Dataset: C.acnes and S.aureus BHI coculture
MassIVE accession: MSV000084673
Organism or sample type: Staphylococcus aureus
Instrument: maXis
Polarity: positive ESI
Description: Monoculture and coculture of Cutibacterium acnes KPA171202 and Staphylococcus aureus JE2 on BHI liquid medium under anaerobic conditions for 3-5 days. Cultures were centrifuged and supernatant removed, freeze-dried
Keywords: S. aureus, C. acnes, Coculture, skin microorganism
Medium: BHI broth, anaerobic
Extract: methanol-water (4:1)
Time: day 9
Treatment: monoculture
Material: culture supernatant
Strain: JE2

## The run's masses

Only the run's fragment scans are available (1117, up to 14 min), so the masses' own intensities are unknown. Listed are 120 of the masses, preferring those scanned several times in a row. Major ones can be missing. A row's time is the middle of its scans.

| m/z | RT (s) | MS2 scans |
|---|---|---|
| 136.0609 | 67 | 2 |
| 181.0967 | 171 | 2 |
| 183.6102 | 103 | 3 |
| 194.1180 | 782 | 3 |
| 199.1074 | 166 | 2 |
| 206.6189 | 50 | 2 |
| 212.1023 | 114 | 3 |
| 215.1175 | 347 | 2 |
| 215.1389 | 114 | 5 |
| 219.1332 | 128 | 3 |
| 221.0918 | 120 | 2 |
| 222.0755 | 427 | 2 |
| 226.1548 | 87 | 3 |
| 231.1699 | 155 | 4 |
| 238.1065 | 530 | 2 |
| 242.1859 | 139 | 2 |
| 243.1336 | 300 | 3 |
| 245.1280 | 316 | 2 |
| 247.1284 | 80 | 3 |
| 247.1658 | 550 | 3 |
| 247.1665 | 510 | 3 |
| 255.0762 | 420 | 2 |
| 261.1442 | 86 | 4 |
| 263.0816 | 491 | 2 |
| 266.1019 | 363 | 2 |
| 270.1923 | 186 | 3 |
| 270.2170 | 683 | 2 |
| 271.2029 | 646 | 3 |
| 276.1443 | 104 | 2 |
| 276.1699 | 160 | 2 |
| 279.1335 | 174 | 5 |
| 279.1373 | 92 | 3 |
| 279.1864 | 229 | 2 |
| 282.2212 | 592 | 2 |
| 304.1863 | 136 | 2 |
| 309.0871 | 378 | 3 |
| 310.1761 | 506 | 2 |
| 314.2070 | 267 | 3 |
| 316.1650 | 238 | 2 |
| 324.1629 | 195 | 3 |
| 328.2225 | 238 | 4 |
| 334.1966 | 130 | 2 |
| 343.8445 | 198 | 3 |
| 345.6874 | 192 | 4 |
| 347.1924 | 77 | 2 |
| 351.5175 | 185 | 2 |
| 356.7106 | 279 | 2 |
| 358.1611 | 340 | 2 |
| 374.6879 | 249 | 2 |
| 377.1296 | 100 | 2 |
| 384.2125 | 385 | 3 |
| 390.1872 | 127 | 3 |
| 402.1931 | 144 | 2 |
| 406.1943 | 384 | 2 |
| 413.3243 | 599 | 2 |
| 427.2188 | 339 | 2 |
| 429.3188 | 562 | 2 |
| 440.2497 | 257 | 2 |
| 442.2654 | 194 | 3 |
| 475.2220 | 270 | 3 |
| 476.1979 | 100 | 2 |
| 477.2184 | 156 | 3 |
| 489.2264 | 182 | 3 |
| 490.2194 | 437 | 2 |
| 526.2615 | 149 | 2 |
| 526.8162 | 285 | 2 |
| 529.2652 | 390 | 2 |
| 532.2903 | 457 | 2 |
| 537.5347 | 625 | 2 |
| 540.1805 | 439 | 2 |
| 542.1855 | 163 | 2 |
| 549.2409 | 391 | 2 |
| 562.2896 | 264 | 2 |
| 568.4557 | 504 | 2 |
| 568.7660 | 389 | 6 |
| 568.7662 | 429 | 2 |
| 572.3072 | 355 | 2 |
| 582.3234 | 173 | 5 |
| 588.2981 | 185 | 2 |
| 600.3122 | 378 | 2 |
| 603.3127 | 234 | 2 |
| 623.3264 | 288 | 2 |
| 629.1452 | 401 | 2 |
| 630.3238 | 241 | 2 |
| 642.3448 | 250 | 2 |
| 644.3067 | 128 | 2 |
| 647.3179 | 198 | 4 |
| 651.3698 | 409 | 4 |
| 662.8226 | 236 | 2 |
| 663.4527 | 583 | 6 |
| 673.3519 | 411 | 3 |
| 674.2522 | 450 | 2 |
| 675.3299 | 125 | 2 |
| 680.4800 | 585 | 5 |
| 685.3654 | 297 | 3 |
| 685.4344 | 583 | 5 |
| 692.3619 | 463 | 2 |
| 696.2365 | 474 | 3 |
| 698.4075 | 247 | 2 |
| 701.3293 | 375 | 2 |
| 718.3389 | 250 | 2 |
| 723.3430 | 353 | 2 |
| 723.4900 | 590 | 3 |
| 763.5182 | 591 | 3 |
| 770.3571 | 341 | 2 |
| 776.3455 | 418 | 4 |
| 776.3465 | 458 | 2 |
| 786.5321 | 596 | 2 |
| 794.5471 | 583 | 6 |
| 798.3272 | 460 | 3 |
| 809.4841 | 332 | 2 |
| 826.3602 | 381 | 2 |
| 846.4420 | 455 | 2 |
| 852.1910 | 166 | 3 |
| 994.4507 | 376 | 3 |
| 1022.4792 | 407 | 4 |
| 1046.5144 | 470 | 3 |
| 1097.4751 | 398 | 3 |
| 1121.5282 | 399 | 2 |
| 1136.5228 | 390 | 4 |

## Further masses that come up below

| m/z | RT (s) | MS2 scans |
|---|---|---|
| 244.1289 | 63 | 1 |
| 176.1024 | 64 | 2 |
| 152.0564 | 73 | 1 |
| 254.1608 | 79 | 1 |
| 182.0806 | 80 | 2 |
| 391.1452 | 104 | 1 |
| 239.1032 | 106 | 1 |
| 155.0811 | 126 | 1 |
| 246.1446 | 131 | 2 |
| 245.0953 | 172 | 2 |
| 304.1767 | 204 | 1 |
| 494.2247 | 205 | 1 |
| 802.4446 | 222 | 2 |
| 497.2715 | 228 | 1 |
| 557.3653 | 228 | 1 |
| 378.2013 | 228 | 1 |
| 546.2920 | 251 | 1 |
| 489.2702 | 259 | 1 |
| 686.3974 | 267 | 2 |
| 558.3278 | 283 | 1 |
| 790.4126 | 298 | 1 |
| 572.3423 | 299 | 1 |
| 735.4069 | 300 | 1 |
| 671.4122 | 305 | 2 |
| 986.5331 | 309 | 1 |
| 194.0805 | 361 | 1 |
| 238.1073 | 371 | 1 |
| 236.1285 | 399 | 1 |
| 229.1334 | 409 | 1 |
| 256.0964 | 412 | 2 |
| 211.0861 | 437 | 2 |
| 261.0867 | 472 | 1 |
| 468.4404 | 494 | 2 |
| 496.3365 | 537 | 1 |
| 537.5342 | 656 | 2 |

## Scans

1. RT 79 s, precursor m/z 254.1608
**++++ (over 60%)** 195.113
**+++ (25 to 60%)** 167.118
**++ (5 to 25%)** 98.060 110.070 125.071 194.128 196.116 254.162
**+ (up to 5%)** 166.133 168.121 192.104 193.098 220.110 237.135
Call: [M+H]+ of C11H19N5O2; a weak lead is Verpacamide A, NC(N)=NCCCC1NC(=O)C2CCCN2C1=O or something close to it. Confidence 0.58. Likely class: Carboxylic acids and derivatives.
Annotated peaks: m/z 254.162 C11H20N5O2+ (precursor) | m/z 195.113 C10H15N2O2+ | m/z 194.128 C10H16N3O+ | m/z 167.118 C9H15N2O+ | m/z 125.071 C6H9N2O+ | m/z 110.070 C5H8N3+ | m/z 98.060 C5H8NO+

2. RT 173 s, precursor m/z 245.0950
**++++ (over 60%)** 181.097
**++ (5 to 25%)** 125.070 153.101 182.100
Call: [M+H]+ of C10H16N2O3S; a weak lead is Cyclo(L-Pro-OMet), C[S+]([O-])CCC1NC(=O)C2CCCN2C1=O or something close to it. Confidence 0.63. Likely class: Carboxylic acids and derivatives.
Annotated peaks: m/z 181.097 C9H13N2O2+ | m/z 153.101 C8H13N2O+ | m/z 125.070 C6H9N2O+

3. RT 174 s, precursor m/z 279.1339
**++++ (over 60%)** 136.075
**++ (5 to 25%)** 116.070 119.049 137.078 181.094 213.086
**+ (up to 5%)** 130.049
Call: [M+H]+ of C14H18N2O4. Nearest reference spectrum tyrosyl-proline, NC(Cc1ccc(O)cc1)C(=O)N1CCCC1C(=O)O; the fit is partial, so an isomer is as likely. Belongs to Organic acids and derivatives / Carboxylic acids and derivatives.
Annotated peaks: m/z 136.075 C8H10NO+ | m/z 119.049 C8H7O+ | m/z 116.070 C5H10NO2+

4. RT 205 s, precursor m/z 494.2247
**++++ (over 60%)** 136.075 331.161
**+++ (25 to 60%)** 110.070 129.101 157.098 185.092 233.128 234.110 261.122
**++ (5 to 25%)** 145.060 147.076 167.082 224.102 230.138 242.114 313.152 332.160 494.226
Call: [M+H]+ of C22H31N5O8; a weak lead is CC(NC(=O)CNC(=O)C(CO)NC(=O)C1CCCN1C(=O)C(N)Cc1ccc(O)cc1)C(=O)O or something close to it. Confidence 0.67.
Annotated peaks: m/z 494.226 C22H32N5O8+ (precursor) | m/z 261.122 C14H17N2O3+ | m/z 242.114 C12H18O5+• | m/z 234.110 C11H14N4O2+• | m/z 233.128 C13H17N2O2+ | m/z 224.102 C10H14N3O3+ | m/z 185.092 C8H13N2O3+ | m/z 147.076 C5H11N2O3+ | m/z 145.060 C5H9N2O3+ | m/z 136.075 C8H10NO+ | m/z 129.101 C6H13N2O+

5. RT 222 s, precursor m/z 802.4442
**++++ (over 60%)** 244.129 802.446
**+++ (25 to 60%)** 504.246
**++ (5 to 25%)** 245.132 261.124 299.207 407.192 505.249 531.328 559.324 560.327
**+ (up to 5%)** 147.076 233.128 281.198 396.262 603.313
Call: [M+H]+ of C38H59N9O10; a weak lead is CC(NC(=O)C(N)CCCCN)C(=O)NC(C(=O)N1CCCC1C(=O)NC(Cc1ccc(O)cc1)C(=O)N1CCCC1C(=O)NC(CCC(N)=O)C(=O)O)C(C)C or something close to it. Confidence 0.52. Likely class: Carboxylic acids and derivatives.
Annotated peaks: m/z 802.446 C38H60N9O10+ (precursor) | m/z 233.128 C13H17N2O2+

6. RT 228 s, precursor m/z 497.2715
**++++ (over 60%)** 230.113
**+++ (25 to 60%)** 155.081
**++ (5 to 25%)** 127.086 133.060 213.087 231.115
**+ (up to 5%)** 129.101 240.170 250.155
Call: [M+H]+ of C22H36N6O7; a weak lead is CCC(C)C(NC(=O)C1CCCN1C(=O)CN)C(=O)N1CCCC1C(=O)NC(CC(N)=O)C(=O)O or something close to it. Confidence 0.52. Likely class: Polypeptides.
Annotated peaks: m/z 240.170 C12H22N3O2+ | m/z 230.113 C9H16N3O4+ | m/z 155.081 C7H11N2O2+ | m/z 133.060 C4H9N2O3+ | m/z 127.086 C6H11N2O+

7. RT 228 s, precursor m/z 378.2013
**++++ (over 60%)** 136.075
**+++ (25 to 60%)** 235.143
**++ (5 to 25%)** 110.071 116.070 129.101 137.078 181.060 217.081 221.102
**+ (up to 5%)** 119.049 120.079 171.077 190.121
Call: Likely Tyr-Val-Pro, CC(C)C(NC(=O)C(N)Cc1ccc(O)cc1)C(=O)N1CCCC1C(=O)O or a close isomer (C19H27N3O5, [M+H]+). Confidence 0.76. Likely class: Carboxylic acids and derivatives.
Annotated peaks: m/z 235.143 C13H19N2O2+ | m/z 217.081 C8H13N2O5+ | m/z 181.060 C8H9N2O3+ | m/z 136.075 C8H10NO+ | m/z 129.101 C6H13N2O+ | m/z 120.079 C8H10N+ | m/z 119.049 C8H7O+ | m/z 116.070 C5H10NO2+ | m/z 110.071 C5H8N3+

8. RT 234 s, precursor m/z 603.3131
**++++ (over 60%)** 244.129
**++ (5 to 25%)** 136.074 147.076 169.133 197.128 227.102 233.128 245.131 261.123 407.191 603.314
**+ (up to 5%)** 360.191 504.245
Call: Likely CC(C)C(N)C(=O)N1CCCC1C(=O)NC(Cc1ccc(O)cc1)C(=O)N1CCCC1C(=O)NC(CCC(N)=O)C(=O)O or a close isomer (C29H42N6O8, [M+H]+). Confidence 0.78. Likely class: Polypeptides.
Annotated peaks: m/z 603.314 C29H43N6O8+ (precursor) | m/z 407.191 C19H27N4O6+ | m/z 261.123 C14H17N2O3+ | m/z 244.129 C10H18N3O4+ | m/z 233.128 C13H17N2O2+ | m/z 197.128 C10H17N2O2+ | m/z 169.133 C9H17N2O+ | m/z 147.076 C5H11N2O3+ | m/z 136.074 C8H10NO+

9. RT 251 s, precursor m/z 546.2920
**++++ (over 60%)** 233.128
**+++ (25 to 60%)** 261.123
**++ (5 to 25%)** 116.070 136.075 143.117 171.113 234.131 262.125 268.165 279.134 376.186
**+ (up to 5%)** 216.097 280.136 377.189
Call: [M+H]+ of C27H39N5O7; a weak lead is CC(N)C(=O)NC(C(=O)N1CCCC1C(=O)NC(Cc1ccc(O)cc1)C(=O)N1CCCC1C(=O)O)C(C)C or something close to it. Confidence 0.64. Likely class: Polypeptides.
Annotated peaks: m/z 279.134 C17H17N3O+• | m/z 261.123 C14H17N2O3+ | m/z 233.128 C13H17N2O2+ | m/z 216.097 C8H14N3O4+ | m/z 171.113 C8H15N2O2+ | m/z 143.117 C7H15N2O+ | m/z 136.075 C8H10NO+ | m/z 116.070 C5H10NO2+

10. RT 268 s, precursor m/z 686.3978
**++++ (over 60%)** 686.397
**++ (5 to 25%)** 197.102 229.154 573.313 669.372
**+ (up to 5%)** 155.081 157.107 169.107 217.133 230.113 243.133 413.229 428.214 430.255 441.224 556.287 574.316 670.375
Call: [M+H]+ of C33H51N9O7; a weak lead is CCC(C)C(NC(=O)C1CCCN1C(=O)C(Cc1ccccc1)NC(=O)C1CCCN1C(=O)CNC(=O)C(N)CCCNC(=N)N)C(=O)O or something close to it. Confidence 0.64. Likely class: Polypeptides.
Annotated peaks: m/z 686.397 C33H52N9O7+ (precursor) | m/z 669.372 C33H49N8O7+ | m/z 243.133 C11H19N2O4+ | m/z 229.154 C11H21N2O3+ | m/z 217.133 C13H17N2O+ | m/z 197.102 C8H13N4O2+ | m/z 169.107 C7H13N4O+ | m/z 157.107 C6H13N4O+ | m/z 155.081 C7H11N2O2+

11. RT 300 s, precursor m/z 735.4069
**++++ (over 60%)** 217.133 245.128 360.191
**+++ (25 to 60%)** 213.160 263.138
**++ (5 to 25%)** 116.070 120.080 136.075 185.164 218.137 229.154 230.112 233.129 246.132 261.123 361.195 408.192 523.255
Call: [M+H]+ of C39H54N6O8; a weak lead is CC(C)CC(N)C(=O)NC(C(=O)NC(Cc1ccc(O)cc1)C(=O)N1CCCC1C(=O)NC(Cc1ccccc1)C(=O)N1CCCC1C(=O)O)C(C)C or something close to it. Confidence 0.52. Likely class: Polypeptides.
Chance of each structure for C39H54N6O8 [M+H]+: CC(C)CC(N)C(=O)NC(C(=O)NC(Cc1ccc(O)cc1)C(=O)N1CCCC1C(=O)NC(Cc1ccccc1)C(=O)N1CCCC1C(=O)O)C(C)C: 0.38 | CCC(C)C(NC(=O)C(N)C(C)C)C(=O)NC(Cc1ccc(O)cc1)C(=O)N1CCCC1C(=O)NC(Cc1ccccc1)C(=O)N1CCCC1C(=O)O (in silico): 0.03 | other: 0.59
Annotated peaks: m/z 360.191 C19H26N3O4+ | m/z 263.138 C14H19N2O3+ | m/z 261.123 C14H17N2O3+ | m/z 245.128 C14H17N2O2+ | m/z 230.112 C9H16N3O4+ | m/z 229.154 C11H21N2O3+ | m/z 217.133 C13H17N2O+ | m/z 185.164 C10H21N2O+ | m/z 136.075 C8H10NO+ | m/z 120.080 C8H10N+ | m/z 116.070 C5H10NO2+

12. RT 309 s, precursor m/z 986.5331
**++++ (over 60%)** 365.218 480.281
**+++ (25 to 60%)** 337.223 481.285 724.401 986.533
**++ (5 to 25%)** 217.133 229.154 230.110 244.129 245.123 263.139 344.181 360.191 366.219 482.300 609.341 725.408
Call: [M+H]+ of C51H71N9O11; a weak lead is CCC(C)C(NC(=O)C1CCCN1C(=O)CNC(=O)C1CCCN1C(=O)C(Cc1ccccc1)NC(=O)C1CCCN1C(=O)C(Cc1ccc(O)cc1)NC(=O)C(N)C(C)C)C(=O)N1CCCC1C(=O)O or something close to it. Confidence 0.51. Likely class: Carboxylic acids and derivatives.
Annotated peaks: m/z 986.533 C51H72N9O11+ (precursor) | m/z 337.223 C17H29N4O3+ | m/z 263.139 C14H19N2O3+ | m/z 245.123 C9H17N4O4+ | m/z 244.129 C11H14N7+ | m/z 229.154 C11H21N2O3+ | m/z 217.133 C13H17N2O+

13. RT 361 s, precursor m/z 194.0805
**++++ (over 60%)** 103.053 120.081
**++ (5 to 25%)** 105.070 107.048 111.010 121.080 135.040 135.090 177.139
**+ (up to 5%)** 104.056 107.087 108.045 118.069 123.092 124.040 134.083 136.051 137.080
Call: [M+H]+ of C10H11NO3; best candidate, uncertain: N-Formyl-phenylalanine, O=CNC(Cc1ccccc1)C(=O)O. A better scan would help confirm this. Confidence 0.69.
Chance of each structure for C10H11NO3 [M+H]+: N-Formyl-phenylalanine, O=CNC(Cc1ccccc1)C(=O)O: 0.69 | other: 0.31
Annotated peaks: m/z 120.081 C8H10N+ | m/z 107.048 C7H7O+ | m/z 105.070 C8H9+

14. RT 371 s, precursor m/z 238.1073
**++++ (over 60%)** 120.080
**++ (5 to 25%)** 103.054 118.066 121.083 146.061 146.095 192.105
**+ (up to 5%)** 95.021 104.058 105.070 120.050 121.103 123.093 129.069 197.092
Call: Likely N-lactoyl-phenylalanine, CC(O)C(=O)NC(Cc1ccccc1)C(=O)O (C12H15NO4, [M+H]+). Confidence 0.86. Likely class: Carboxylic acids and derivatives. A better scan would help confirm this.
Chance of each structure for C12H15NO4 [M+H]+: N-lactoyl-phenylalanine, CC(O)C(=O)NC(Cc1ccccc1)C(=O)O: 0.86 | other: 0.14
Annotated peaks: m/z 120.080 C8H10N+ phenylalanine immonium | m/z 118.066 C8H8N+ | m/z 105.070 C8H9+ | m/z 103.054 C8H7+

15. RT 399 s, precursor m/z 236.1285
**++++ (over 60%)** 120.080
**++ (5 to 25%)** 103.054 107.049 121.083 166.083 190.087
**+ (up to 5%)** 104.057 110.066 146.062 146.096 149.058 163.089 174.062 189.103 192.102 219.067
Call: [M+H]+ of C13H17NO3; a weak lead is Phe-C4:0, CCCC(=O)NC(Cc1ccccc1)C(=O)O or something close to it. A better scan would help confirm this. Confidence 0.52.
Chance of each structure for C13H17NO3 [M+H]+: Phe-C4:0, CCCC(=O)NC(Cc1ccccc1)C(=O)O: 0.40 | other: 0.60
Annotated peaks: m/z 192.102 C11H14NO2+ | m/z 146.096 C10H12N+ | m/z 120.080 C8H10N+ | m/z 107.049 C7H7O+ | m/z 103.054 C8H7+

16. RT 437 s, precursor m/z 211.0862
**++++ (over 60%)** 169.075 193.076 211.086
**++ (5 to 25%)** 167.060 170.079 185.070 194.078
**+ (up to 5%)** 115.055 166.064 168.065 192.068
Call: Level 2: 1-acetyl beta carboline | C13H10N2O | [M+H]+ | c1cc2c([nH]c3ccccc32)c(C(C)=O)n1 No standard was run, so an isomer is possible. (Alkaloids and derivatives / Harmala alkaloids).
Annotated peaks: m/z 211.086 C13H11N2O+ (precursor) | m/z 193.076 C13H9N2+ | m/z 185.070 C11H9N2O+ | m/z 169.075 C11H9N2+ | m/z 167.060 C11H7N2+ | m/z 166.064 C12H8N+

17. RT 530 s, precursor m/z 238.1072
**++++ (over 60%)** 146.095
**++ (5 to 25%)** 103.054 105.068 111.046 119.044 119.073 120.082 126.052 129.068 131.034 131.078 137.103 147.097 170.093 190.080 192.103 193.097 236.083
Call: [M+H]+ of C12H15NO4; a weak lead is 1-carboxyethylphenylalanine, CC(NC(Cc1ccccc1)C(=O)O)C(=O)O or something close to it. Confidence 0.60. Likely class: Carboxylic acids and derivatives. A better scan would help confirm this.
Chance of each structure for C12H15NO4 [M+H]+: 1-carboxyethylphenylalanine, CC(NC(Cc1ccccc1)C(=O)O)C(=O)O: 0.25 | other: 0.75
Annotated peaks: m/z 146.095 C10H12N+ | m/z 131.034 C5H7O4+ | m/z 119.073 C8H9N+• | m/z 103.054 C8H7+

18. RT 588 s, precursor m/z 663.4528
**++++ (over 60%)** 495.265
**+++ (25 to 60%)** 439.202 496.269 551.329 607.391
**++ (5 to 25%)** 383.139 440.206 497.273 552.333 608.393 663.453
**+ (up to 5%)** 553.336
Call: Neutral formula C42H63O4P ([M+H]+); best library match Tris(2,4-di-tert-butylphenyl)phosphate, SMILES CC(C)(C)c1ccc(OP(=O)(Oc2ccc(C(C)(C)C)cc2C(C)(C)C)Oc2ccc(C(C)(C)C)cc2C(C)(C)C)c(C(C)(C)C)c1. (Organic acids and derivatives / Organic phosphoric acids and derivatives).
Annotated peaks: m/z 663.453 C42H64O4P+ (precursor) | m/z 607.391 C38H56O4P+ | m/z 495.265 C30H40O4P+ | m/z 439.202 C26H32O4P+ | m/z 383.139 C22H24O4P+

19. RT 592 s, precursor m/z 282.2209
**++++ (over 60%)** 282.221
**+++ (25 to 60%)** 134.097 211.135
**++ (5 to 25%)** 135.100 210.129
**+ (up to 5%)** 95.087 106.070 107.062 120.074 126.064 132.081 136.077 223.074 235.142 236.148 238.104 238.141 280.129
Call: [M+H]+ of C20H27N; a weak lead is DBDPA, CC(C)(C)c1ccc(Nc2ccc(C(C)(C)C)cc2)cc1 or something close to it. Confidence 0.58.
Chance of each structure for C20H27N [M+H]+: DBDPA, CC(C)(C)c1ccc(Nc2ccc(C(C)(C)C)cc2)cc1: 0.43 | N-phenyl-4-(2,4,4-trimethylpentan-2-yl)aniline, CC(C)(C)CC(C)(C)c1ccc(Nc2ccccc2)cc1: 0.30 | other: 0.27
Annotated peaks: m/z 282.221 C20H28N+ (precursor) | m/z 211.135 C15H17N+• | m/z 134.097 C9H12N+ | m/z 132.081 C9H10N+

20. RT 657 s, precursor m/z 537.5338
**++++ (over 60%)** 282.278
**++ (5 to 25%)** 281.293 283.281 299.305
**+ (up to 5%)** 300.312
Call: [M+H]+ of C34H68N2O2; a weak lead is N-[2-(hexadecanoylamino)ethyl]hexadecanamide, CCCCCCCCCCCCCCCC(=O)NCCNC(=O)CCCCCCCCCCCCCCC or something close to it. Confidence 0.68. Likely class: Fatty Acyls.
Annotated peaks: m/z 299.305 C18H39N2O+ | m/z 282.278 C18H36NO+ | m/z 281.293 C18H37N2+

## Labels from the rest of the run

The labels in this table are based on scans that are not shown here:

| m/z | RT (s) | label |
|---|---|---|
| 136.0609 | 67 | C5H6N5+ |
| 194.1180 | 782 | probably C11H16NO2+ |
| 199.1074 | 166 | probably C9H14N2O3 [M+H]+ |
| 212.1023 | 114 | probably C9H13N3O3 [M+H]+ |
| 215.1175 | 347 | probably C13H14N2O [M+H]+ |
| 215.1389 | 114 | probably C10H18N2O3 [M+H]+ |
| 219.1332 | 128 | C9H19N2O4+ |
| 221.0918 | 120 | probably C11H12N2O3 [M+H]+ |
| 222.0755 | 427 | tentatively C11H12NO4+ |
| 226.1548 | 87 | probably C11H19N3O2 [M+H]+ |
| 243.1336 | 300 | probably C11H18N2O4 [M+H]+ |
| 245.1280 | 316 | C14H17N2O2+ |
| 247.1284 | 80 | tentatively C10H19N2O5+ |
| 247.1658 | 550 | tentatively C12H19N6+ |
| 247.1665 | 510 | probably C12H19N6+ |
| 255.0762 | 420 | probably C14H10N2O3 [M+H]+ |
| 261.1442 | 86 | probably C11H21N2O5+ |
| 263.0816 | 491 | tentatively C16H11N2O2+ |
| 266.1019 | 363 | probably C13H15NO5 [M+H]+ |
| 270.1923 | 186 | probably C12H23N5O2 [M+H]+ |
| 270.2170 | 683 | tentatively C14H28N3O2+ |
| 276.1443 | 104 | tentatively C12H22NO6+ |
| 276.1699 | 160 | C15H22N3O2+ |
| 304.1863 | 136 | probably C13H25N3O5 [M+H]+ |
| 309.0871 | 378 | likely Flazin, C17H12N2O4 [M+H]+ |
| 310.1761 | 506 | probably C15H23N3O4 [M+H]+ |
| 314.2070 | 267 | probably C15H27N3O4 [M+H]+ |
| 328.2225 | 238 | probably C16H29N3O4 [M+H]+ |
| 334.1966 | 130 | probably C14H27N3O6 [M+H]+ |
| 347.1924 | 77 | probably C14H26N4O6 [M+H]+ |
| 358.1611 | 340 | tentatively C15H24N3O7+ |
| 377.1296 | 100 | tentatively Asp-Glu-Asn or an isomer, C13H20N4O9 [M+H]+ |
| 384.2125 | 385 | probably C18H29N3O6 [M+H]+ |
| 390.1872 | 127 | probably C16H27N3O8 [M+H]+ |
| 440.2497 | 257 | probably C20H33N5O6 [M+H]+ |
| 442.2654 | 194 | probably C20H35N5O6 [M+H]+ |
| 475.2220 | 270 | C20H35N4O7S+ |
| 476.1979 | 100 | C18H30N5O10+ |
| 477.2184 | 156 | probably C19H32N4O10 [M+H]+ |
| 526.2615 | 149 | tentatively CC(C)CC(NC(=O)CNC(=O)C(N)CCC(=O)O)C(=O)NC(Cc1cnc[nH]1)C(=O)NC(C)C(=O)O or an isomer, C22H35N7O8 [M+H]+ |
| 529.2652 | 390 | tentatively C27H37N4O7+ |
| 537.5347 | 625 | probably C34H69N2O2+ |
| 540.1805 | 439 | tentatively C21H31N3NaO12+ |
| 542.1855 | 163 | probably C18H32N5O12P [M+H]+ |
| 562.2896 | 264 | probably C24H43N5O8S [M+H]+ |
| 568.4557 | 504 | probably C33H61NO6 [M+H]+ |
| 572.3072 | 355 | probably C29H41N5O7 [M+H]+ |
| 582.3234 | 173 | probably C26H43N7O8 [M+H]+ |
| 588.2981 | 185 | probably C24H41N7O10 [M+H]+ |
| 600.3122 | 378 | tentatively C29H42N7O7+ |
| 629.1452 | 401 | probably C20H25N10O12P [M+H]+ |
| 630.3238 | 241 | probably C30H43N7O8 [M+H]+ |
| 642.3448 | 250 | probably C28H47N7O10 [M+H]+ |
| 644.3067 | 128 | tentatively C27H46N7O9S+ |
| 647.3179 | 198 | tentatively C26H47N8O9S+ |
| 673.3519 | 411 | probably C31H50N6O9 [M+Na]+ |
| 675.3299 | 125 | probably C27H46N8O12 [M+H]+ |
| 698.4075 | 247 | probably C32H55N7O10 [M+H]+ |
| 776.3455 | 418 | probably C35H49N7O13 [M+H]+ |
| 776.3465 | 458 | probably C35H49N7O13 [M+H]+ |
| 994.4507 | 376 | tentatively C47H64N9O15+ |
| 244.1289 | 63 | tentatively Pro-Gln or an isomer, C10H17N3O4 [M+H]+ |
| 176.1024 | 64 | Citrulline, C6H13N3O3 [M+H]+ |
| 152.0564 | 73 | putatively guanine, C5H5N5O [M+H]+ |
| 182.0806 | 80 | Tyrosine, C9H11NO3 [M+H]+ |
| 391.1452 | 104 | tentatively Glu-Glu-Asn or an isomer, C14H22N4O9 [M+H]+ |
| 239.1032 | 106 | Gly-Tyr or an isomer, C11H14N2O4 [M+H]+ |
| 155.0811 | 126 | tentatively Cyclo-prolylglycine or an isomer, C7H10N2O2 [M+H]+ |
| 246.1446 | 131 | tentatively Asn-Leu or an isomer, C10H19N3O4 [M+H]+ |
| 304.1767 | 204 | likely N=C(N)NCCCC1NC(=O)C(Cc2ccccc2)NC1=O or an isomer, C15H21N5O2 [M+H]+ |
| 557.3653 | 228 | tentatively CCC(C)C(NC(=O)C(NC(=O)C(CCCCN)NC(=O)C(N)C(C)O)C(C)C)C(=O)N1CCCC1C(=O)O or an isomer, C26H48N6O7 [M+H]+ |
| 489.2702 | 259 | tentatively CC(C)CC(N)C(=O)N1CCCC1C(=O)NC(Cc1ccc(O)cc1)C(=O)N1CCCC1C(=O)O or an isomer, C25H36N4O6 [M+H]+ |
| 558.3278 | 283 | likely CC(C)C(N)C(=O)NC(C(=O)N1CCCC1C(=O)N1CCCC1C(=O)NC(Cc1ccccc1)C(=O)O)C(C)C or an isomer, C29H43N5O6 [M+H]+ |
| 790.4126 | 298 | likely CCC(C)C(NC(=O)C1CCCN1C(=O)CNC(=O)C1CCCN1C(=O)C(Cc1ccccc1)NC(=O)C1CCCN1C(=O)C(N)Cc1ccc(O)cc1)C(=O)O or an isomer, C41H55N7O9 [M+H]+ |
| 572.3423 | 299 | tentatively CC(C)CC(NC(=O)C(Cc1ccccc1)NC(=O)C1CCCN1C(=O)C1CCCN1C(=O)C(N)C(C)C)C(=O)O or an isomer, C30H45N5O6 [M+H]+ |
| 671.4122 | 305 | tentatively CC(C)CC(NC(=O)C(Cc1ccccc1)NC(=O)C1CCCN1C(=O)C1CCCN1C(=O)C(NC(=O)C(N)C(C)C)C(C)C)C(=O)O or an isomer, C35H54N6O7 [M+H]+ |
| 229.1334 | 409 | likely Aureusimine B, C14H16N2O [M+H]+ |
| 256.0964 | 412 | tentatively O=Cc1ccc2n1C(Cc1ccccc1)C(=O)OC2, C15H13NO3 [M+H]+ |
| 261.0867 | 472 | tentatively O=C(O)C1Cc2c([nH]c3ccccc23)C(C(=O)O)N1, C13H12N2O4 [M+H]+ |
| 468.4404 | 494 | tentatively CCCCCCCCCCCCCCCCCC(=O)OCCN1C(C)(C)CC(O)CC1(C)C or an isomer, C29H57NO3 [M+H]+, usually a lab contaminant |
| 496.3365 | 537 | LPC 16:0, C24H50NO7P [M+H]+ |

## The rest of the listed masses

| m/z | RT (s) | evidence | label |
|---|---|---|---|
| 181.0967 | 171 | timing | probably [M+H-H2O]+ of the molecule that gives 199.1074 (C9H14N2O3) |
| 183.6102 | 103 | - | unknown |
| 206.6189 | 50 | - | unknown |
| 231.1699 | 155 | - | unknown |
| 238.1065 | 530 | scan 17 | tentatively 1-carboxyethylphenylalanine or an isomer, C12H15NO4 [M+H]+ |
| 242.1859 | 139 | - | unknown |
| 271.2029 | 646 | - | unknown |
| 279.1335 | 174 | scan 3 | tentatively tyrosyl-proline or an isomer, C14H18N2O4 [M+H]+ |
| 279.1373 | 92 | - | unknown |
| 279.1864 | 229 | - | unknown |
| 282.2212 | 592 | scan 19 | tentatively DBDPA or an isomer, C20H27N [M+H]+, usually a lab contaminant |
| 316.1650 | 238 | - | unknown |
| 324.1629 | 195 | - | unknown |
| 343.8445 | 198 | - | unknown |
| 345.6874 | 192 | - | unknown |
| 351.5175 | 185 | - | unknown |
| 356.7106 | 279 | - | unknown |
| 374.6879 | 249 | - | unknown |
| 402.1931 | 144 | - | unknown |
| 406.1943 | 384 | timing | probably [M+Na]+ of the molecule that gives 384.2125 (C18H29N3O6) |
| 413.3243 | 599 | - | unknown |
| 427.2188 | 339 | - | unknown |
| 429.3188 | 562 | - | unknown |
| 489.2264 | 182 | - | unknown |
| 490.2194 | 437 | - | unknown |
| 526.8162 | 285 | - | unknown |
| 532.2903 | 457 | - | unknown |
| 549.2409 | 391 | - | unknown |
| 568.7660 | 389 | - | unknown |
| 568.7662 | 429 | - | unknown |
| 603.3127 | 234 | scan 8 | likely CC(C)C(N)C(=O)N1CCCC1C(=O)NC(Cc1ccc(O)cc1)C(=O)N1CCCC1C(=O)NC(CCC(N)=O)C(=O)O or an isomer, C29H42N6O8 [M+H]+ |
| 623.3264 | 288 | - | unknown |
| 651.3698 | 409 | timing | probably [M+H]+ of the molecule that gives 673.3519 (C31H50N6O9) |
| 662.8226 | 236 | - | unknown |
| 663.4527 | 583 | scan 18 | putatively Tris(2,4-di-tert-butylphenyl)phosphate, C42H63O4P [M+H]+, usually a lab contaminant |
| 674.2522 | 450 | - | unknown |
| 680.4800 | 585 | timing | probably [M+NH4]+ of the molecule that gives 663.4527 (putatively Tris(2,4-di-tert-butylphenyl)phosphate), usually a lab contaminant |
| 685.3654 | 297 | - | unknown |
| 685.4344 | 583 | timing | probably [M+Na]+ of the molecule that gives 663.4527 (putatively Tris(2,4-di-tert-butylphenyl)phosphate), usually a lab contaminant |
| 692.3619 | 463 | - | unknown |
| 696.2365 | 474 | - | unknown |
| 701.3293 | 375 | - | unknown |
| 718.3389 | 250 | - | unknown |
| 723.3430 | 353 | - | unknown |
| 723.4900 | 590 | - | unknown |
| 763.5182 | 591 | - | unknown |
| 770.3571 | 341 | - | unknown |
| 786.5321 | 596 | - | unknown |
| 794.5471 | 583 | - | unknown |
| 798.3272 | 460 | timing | probably [M+Na]+ of the molecule that gives 776.3465 (C35H49N7O13) |
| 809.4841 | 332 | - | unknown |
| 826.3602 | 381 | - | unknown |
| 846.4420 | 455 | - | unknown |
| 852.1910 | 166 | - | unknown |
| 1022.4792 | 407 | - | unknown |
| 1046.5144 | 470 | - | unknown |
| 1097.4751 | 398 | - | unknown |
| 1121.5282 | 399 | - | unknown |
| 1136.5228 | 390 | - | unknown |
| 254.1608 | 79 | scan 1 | tentatively Verpacamide A or an isomer, C11H19N5O2 [M+H]+ |
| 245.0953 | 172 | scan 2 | tentatively Cyclo(L-Pro-OMet) or an isomer, C10H16N2O3S [M+H]+ |
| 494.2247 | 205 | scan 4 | tentatively CC(NC(=O)CNC(=O)C(CO)NC(=O)C1CCCN1C(=O)C(N)Cc1ccc(O)cc1)C(=O)O or an isomer, C22H31N5O8 [M+H]+ |
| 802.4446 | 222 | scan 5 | tentatively CC(NC(=O)C(N)CCCCN)C(=O)NC(C(=O)N1CCCC1C(=O)NC(Cc1ccc(O)cc1)C(=O)N1CCCC1C(=O)NC(CCC(N)=O)C(=O)O)C(C)C or an isomer, C38H59N9O10 [M+H]+ |
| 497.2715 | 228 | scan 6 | tentatively CCC(C)C(NC(=O)C1CCCN1C(=O)CN)C(=O)N1CCCC1C(=O)NC(CC(N)=O)C(=O)O or an isomer, C22H36N6O7 [M+H]+ |
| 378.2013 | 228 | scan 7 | likely Tyr-Val-Pro or an isomer, C19H27N3O5 [M+H]+ |
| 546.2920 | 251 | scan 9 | tentatively CC(N)C(=O)NC(C(=O)N1CCCC1C(=O)NC(Cc1ccc(O)cc1)C(=O)N1CCCC1C(=O)O)C(C)C or an isomer, C27H39N5O7 [M+H]+ |
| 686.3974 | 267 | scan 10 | tentatively CCC(C)C(NC(=O)C1CCCN1C(=O)C(Cc1ccccc1)NC(=O)C1CCCN1C(=O)CNC(=O)C(N)CCCNC(=N)N)C(=O)O or an isomer, C33H51N9O7 [M+H]+ |
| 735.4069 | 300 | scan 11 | tentatively CC(C)CC(N)C(=O)NC(C(=O)NC(Cc1ccc(O)cc1)C(=O)N1CCCC1C(=O)NC(Cc1ccccc1)C(=O)N1CCCC1C(=O)O)C(C)C or an isomer, C39H54N6O8 [M+H]+ |
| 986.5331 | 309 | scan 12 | tentatively CCC(C)C(NC(=O)C1CCCN1C(=O)CNC(=O)C1CCCN1C(=O)C(Cc1ccccc1)NC(=O)C1CCCN1C(=O)C(Cc1ccc(O)cc1)NC(=O)C(N)C(C)C)C(=O)N1CCCC1C(=O)O or an isomer, C51H71N9O11 [M+H]+ |
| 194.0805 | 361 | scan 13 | tentatively N-Formyl-phenylalanine, C10H11NO3 [M+H]+ |
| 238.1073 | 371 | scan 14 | likely N-lactoyl-phenylalanine, C12H15NO4 [M+H]+ |
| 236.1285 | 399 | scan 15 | tentatively Phe-C4:0 or an isomer, C13H17NO3 [M+H]+ |
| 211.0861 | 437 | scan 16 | putatively 1-acetyl beta carboline, C13H10N2O [M+H]+ |
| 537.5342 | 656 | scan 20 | tentatively N-[2-(hexadecanoylamino)ethyl]hexadecanamide or an isomer, C34H68N2O2 [M+H]+, usually a lab contaminant |

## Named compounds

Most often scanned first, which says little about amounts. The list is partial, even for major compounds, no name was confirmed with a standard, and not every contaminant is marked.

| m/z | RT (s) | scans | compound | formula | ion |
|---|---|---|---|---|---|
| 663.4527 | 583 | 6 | putatively Tris(2,4-di-tert-butylphenyl)phosphate, usually a lab contaminant | C42H63O4P | [M+H]+ |
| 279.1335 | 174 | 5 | tentatively tyrosyl-proline or an isomer | C14H18N2O4 | [M+H]+ |
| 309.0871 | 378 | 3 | likely Flazin | C17H12N2O4 | [M+H]+ |
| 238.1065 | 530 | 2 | tentatively 1-carboxyethylphenylalanine or an isomer | C12H15NO4 | [M+H]+ |
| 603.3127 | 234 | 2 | likely CC(C)C(N)C(=O)N1CCCC1C(=O)NC(Cc1ccc(O)cc1)C(=O)N1CCCC1C(=O)NC(CCC(N)=O)C(=O)O or an isomer | C29H42N6O8 | [M+H]+ |
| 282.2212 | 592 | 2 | tentatively DBDPA or an isomer, usually a lab contaminant | C20H27N | [M+H]+ |
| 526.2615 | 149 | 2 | tentatively CC(C)CC(NC(=O)CNC(=O)C(N)CCC(=O)O)C(=O)NC(Cc1cnc[nH]1)C(=O)NC(C)C(=O)O or an isomer | C22H35N7O8 | [M+H]+ |
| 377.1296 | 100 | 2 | tentatively Asp-Glu-Asn or an isomer | C13H20N4O9 | [M+H]+ |
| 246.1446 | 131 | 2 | tentatively Asn-Leu or an isomer | C10H19N3O4 | [M+H]+ |
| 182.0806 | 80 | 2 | Tyrosine | C9H11NO3 | [M+H]+ |
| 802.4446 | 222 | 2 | tentatively CC(NC(=O)C(N)CCCCN)C(=O)NC(C(=O)N1CCCC1C(=O)NC(Cc1ccc(O)cc1)C(=O)N1CCCC1C(=O)NC(CCC(N)=O)C(=O)O)C(C)C or an isomer | C38H59N9O10 | [M+H]+ |
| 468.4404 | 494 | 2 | tentatively CCCCCCCCCCCCCCCCCC(=O)OCCN1C(C)(C)CC(O)CC1(C)C or an isomer, usually a lab contaminant | C29H57NO3 | [M+H]+ |
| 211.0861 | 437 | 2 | putatively 1-acetyl beta carboline | C13H10N2O | [M+H]+ |
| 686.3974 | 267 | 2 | tentatively CCC(C)C(NC(=O)C1CCCN1C(=O)C(Cc1ccccc1)NC(=O)C1CCCN1C(=O)CNC(=O)C(N)CCCNC(=N)N)C(=O)O or an isomer | C33H51N9O7 | [M+H]+ |
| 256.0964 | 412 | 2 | tentatively O=Cc1ccc2n1C(Cc1ccccc1)C(=O)OC2 | C15H13NO3 | [M+H]+ |
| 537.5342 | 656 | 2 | tentatively N-[2-(hexadecanoylamino)ethyl]hexadecanamide or an isomer, usually a lab contaminant | C34H68N2O2 | [M+H]+ |
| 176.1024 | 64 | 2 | Citrulline | C6H13N3O3 | [M+H]+ |
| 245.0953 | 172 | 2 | tentatively Cyclo(L-Pro-OMet) or an isomer | C10H16N2O3S | [M+H]+ |
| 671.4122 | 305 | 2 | tentatively CC(C)CC(NC(=O)C(Cc1ccccc1)NC(=O)C1CCCN1C(=O)C1CCCN1C(=O)C(NC(=O)C(N)C(C)C)C(C)C)C(=O)O or an isomer | C35H54N6O7 | [M+H]+ |
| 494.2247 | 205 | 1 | tentatively CC(NC(=O)CNC(=O)C(CO)NC(=O)C1CCCN1C(=O)C(N)Cc1ccc(O)cc1)C(=O)O or an isomer | C22H31N5O8 | [M+H]+ |
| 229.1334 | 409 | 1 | likely Aureusimine B | C14H16N2O | [M+H]+ |
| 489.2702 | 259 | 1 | tentatively CC(C)CC(N)C(=O)N1CCCC1C(=O)NC(Cc1ccc(O)cc1)C(=O)N1CCCC1C(=O)O or an isomer | C25H36N4O6 | [M+H]+ |
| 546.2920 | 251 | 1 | tentatively CC(N)C(=O)NC(C(=O)N1CCCC1C(=O)NC(Cc1ccc(O)cc1)C(=O)N1CCCC1C(=O)O)C(C)C or an isomer | C27H39N5O7 | [M+H]+ |
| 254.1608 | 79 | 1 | tentatively Verpacamide A or an isomer | C11H19N5O2 | [M+H]+ |
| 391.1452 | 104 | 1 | tentatively Glu-Glu-Asn or an isomer | C14H22N4O9 | [M+H]+ |
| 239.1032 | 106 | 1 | Gly-Tyr or an isomer | C11H14N2O4 | [M+H]+ |
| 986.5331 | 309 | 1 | tentatively CCC(C)C(NC(=O)C1CCCN1C(=O)CNC(=O)C1CCCN1C(=O)C(Cc1ccccc1)NC(=O)C1CCCN1C(=O)C(Cc1ccc(O)cc1)NC(=O)C(N)C(C)C)C(=O)N1CCCC1C(=O)O or an isomer | C51H71N9O11 | [M+H]+ |
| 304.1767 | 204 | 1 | likely N=C(N)NCCCC1NC(=O)C(Cc2ccccc2)NC1=O or an isomer | C15H21N5O2 | [M+H]+ |
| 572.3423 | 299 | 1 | tentatively CC(C)CC(NC(=O)C(Cc1ccccc1)NC(=O)C1CCCN1C(=O)C1CCCN1C(=O)C(N)C(C)C)C(=O)O or an isomer | C30H45N5O6 | [M+H]+ |
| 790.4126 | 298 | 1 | likely CCC(C)C(NC(=O)C1CCCN1C(=O)CNC(=O)C1CCCN1C(=O)C(Cc1ccccc1)NC(=O)C1CCCN1C(=O)C(N)Cc1ccc(O)cc1)C(=O)O or an isomer | C41H55N7O9 | [M+H]+ |
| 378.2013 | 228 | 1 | likely Tyr-Val-Pro or an isomer | C19H27N3O5 | [M+H]+ |
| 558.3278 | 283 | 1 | likely CC(C)C(N)C(=O)NC(C(=O)N1CCCC1C(=O)N1CCCC1C(=O)NC(Cc1ccccc1)C(=O)O)C(C)C or an isomer | C29H43N5O6 | [M+H]+ |
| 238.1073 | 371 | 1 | likely N-lactoyl-phenylalanine | C12H15NO4 | [M+H]+ |
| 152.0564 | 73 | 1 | putatively guanine | C5H5N5O | [M+H]+ |
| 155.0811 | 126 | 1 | tentatively Cyclo-prolylglycine or an isomer | C7H10N2O2 | [M+H]+ |
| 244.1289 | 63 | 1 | tentatively Pro-Gln or an isomer | C10H17N3O4 | [M+H]+ |
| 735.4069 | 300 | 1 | tentatively CC(C)CC(N)C(=O)NC(C(=O)NC(Cc1ccc(O)cc1)C(=O)N1CCCC1C(=O)NC(Cc1ccccc1)C(=O)N1CCCC1C(=O)O)C(C)C or an isomer | C39H54N6O8 | [M+H]+ |
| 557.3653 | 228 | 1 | tentatively CCC(C)C(NC(=O)C(NC(=O)C(CCCCN)NC(=O)C(N)C(C)O)C(C)C)C(=O)N1CCCC1C(=O)O or an isomer | C26H48N6O7 | [M+H]+ |
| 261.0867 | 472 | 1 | tentatively O=C(O)C1Cc2c([nH]c3ccccc23)C(C(=O)O)N1 | C13H12N2O4 | [M+H]+ |
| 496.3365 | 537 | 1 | LPC 16:0 | C24H50NO7P | [M+H]+ |
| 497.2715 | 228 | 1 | tentatively CCC(C)C(NC(=O)C1CCCN1C(=O)CN)C(=O)N1CCCC1C(=O)NC(CC(N)=O)C(=O)O or an isomer | C22H36N6O7 | [M+H]+ |
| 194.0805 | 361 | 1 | tentatively N-Formyl-phenylalanine | C10H11NO3 | [M+H]+ |
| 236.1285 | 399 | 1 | tentatively Phe-C4:0 or an isomer | C13H17NO3 | [M+H]+ |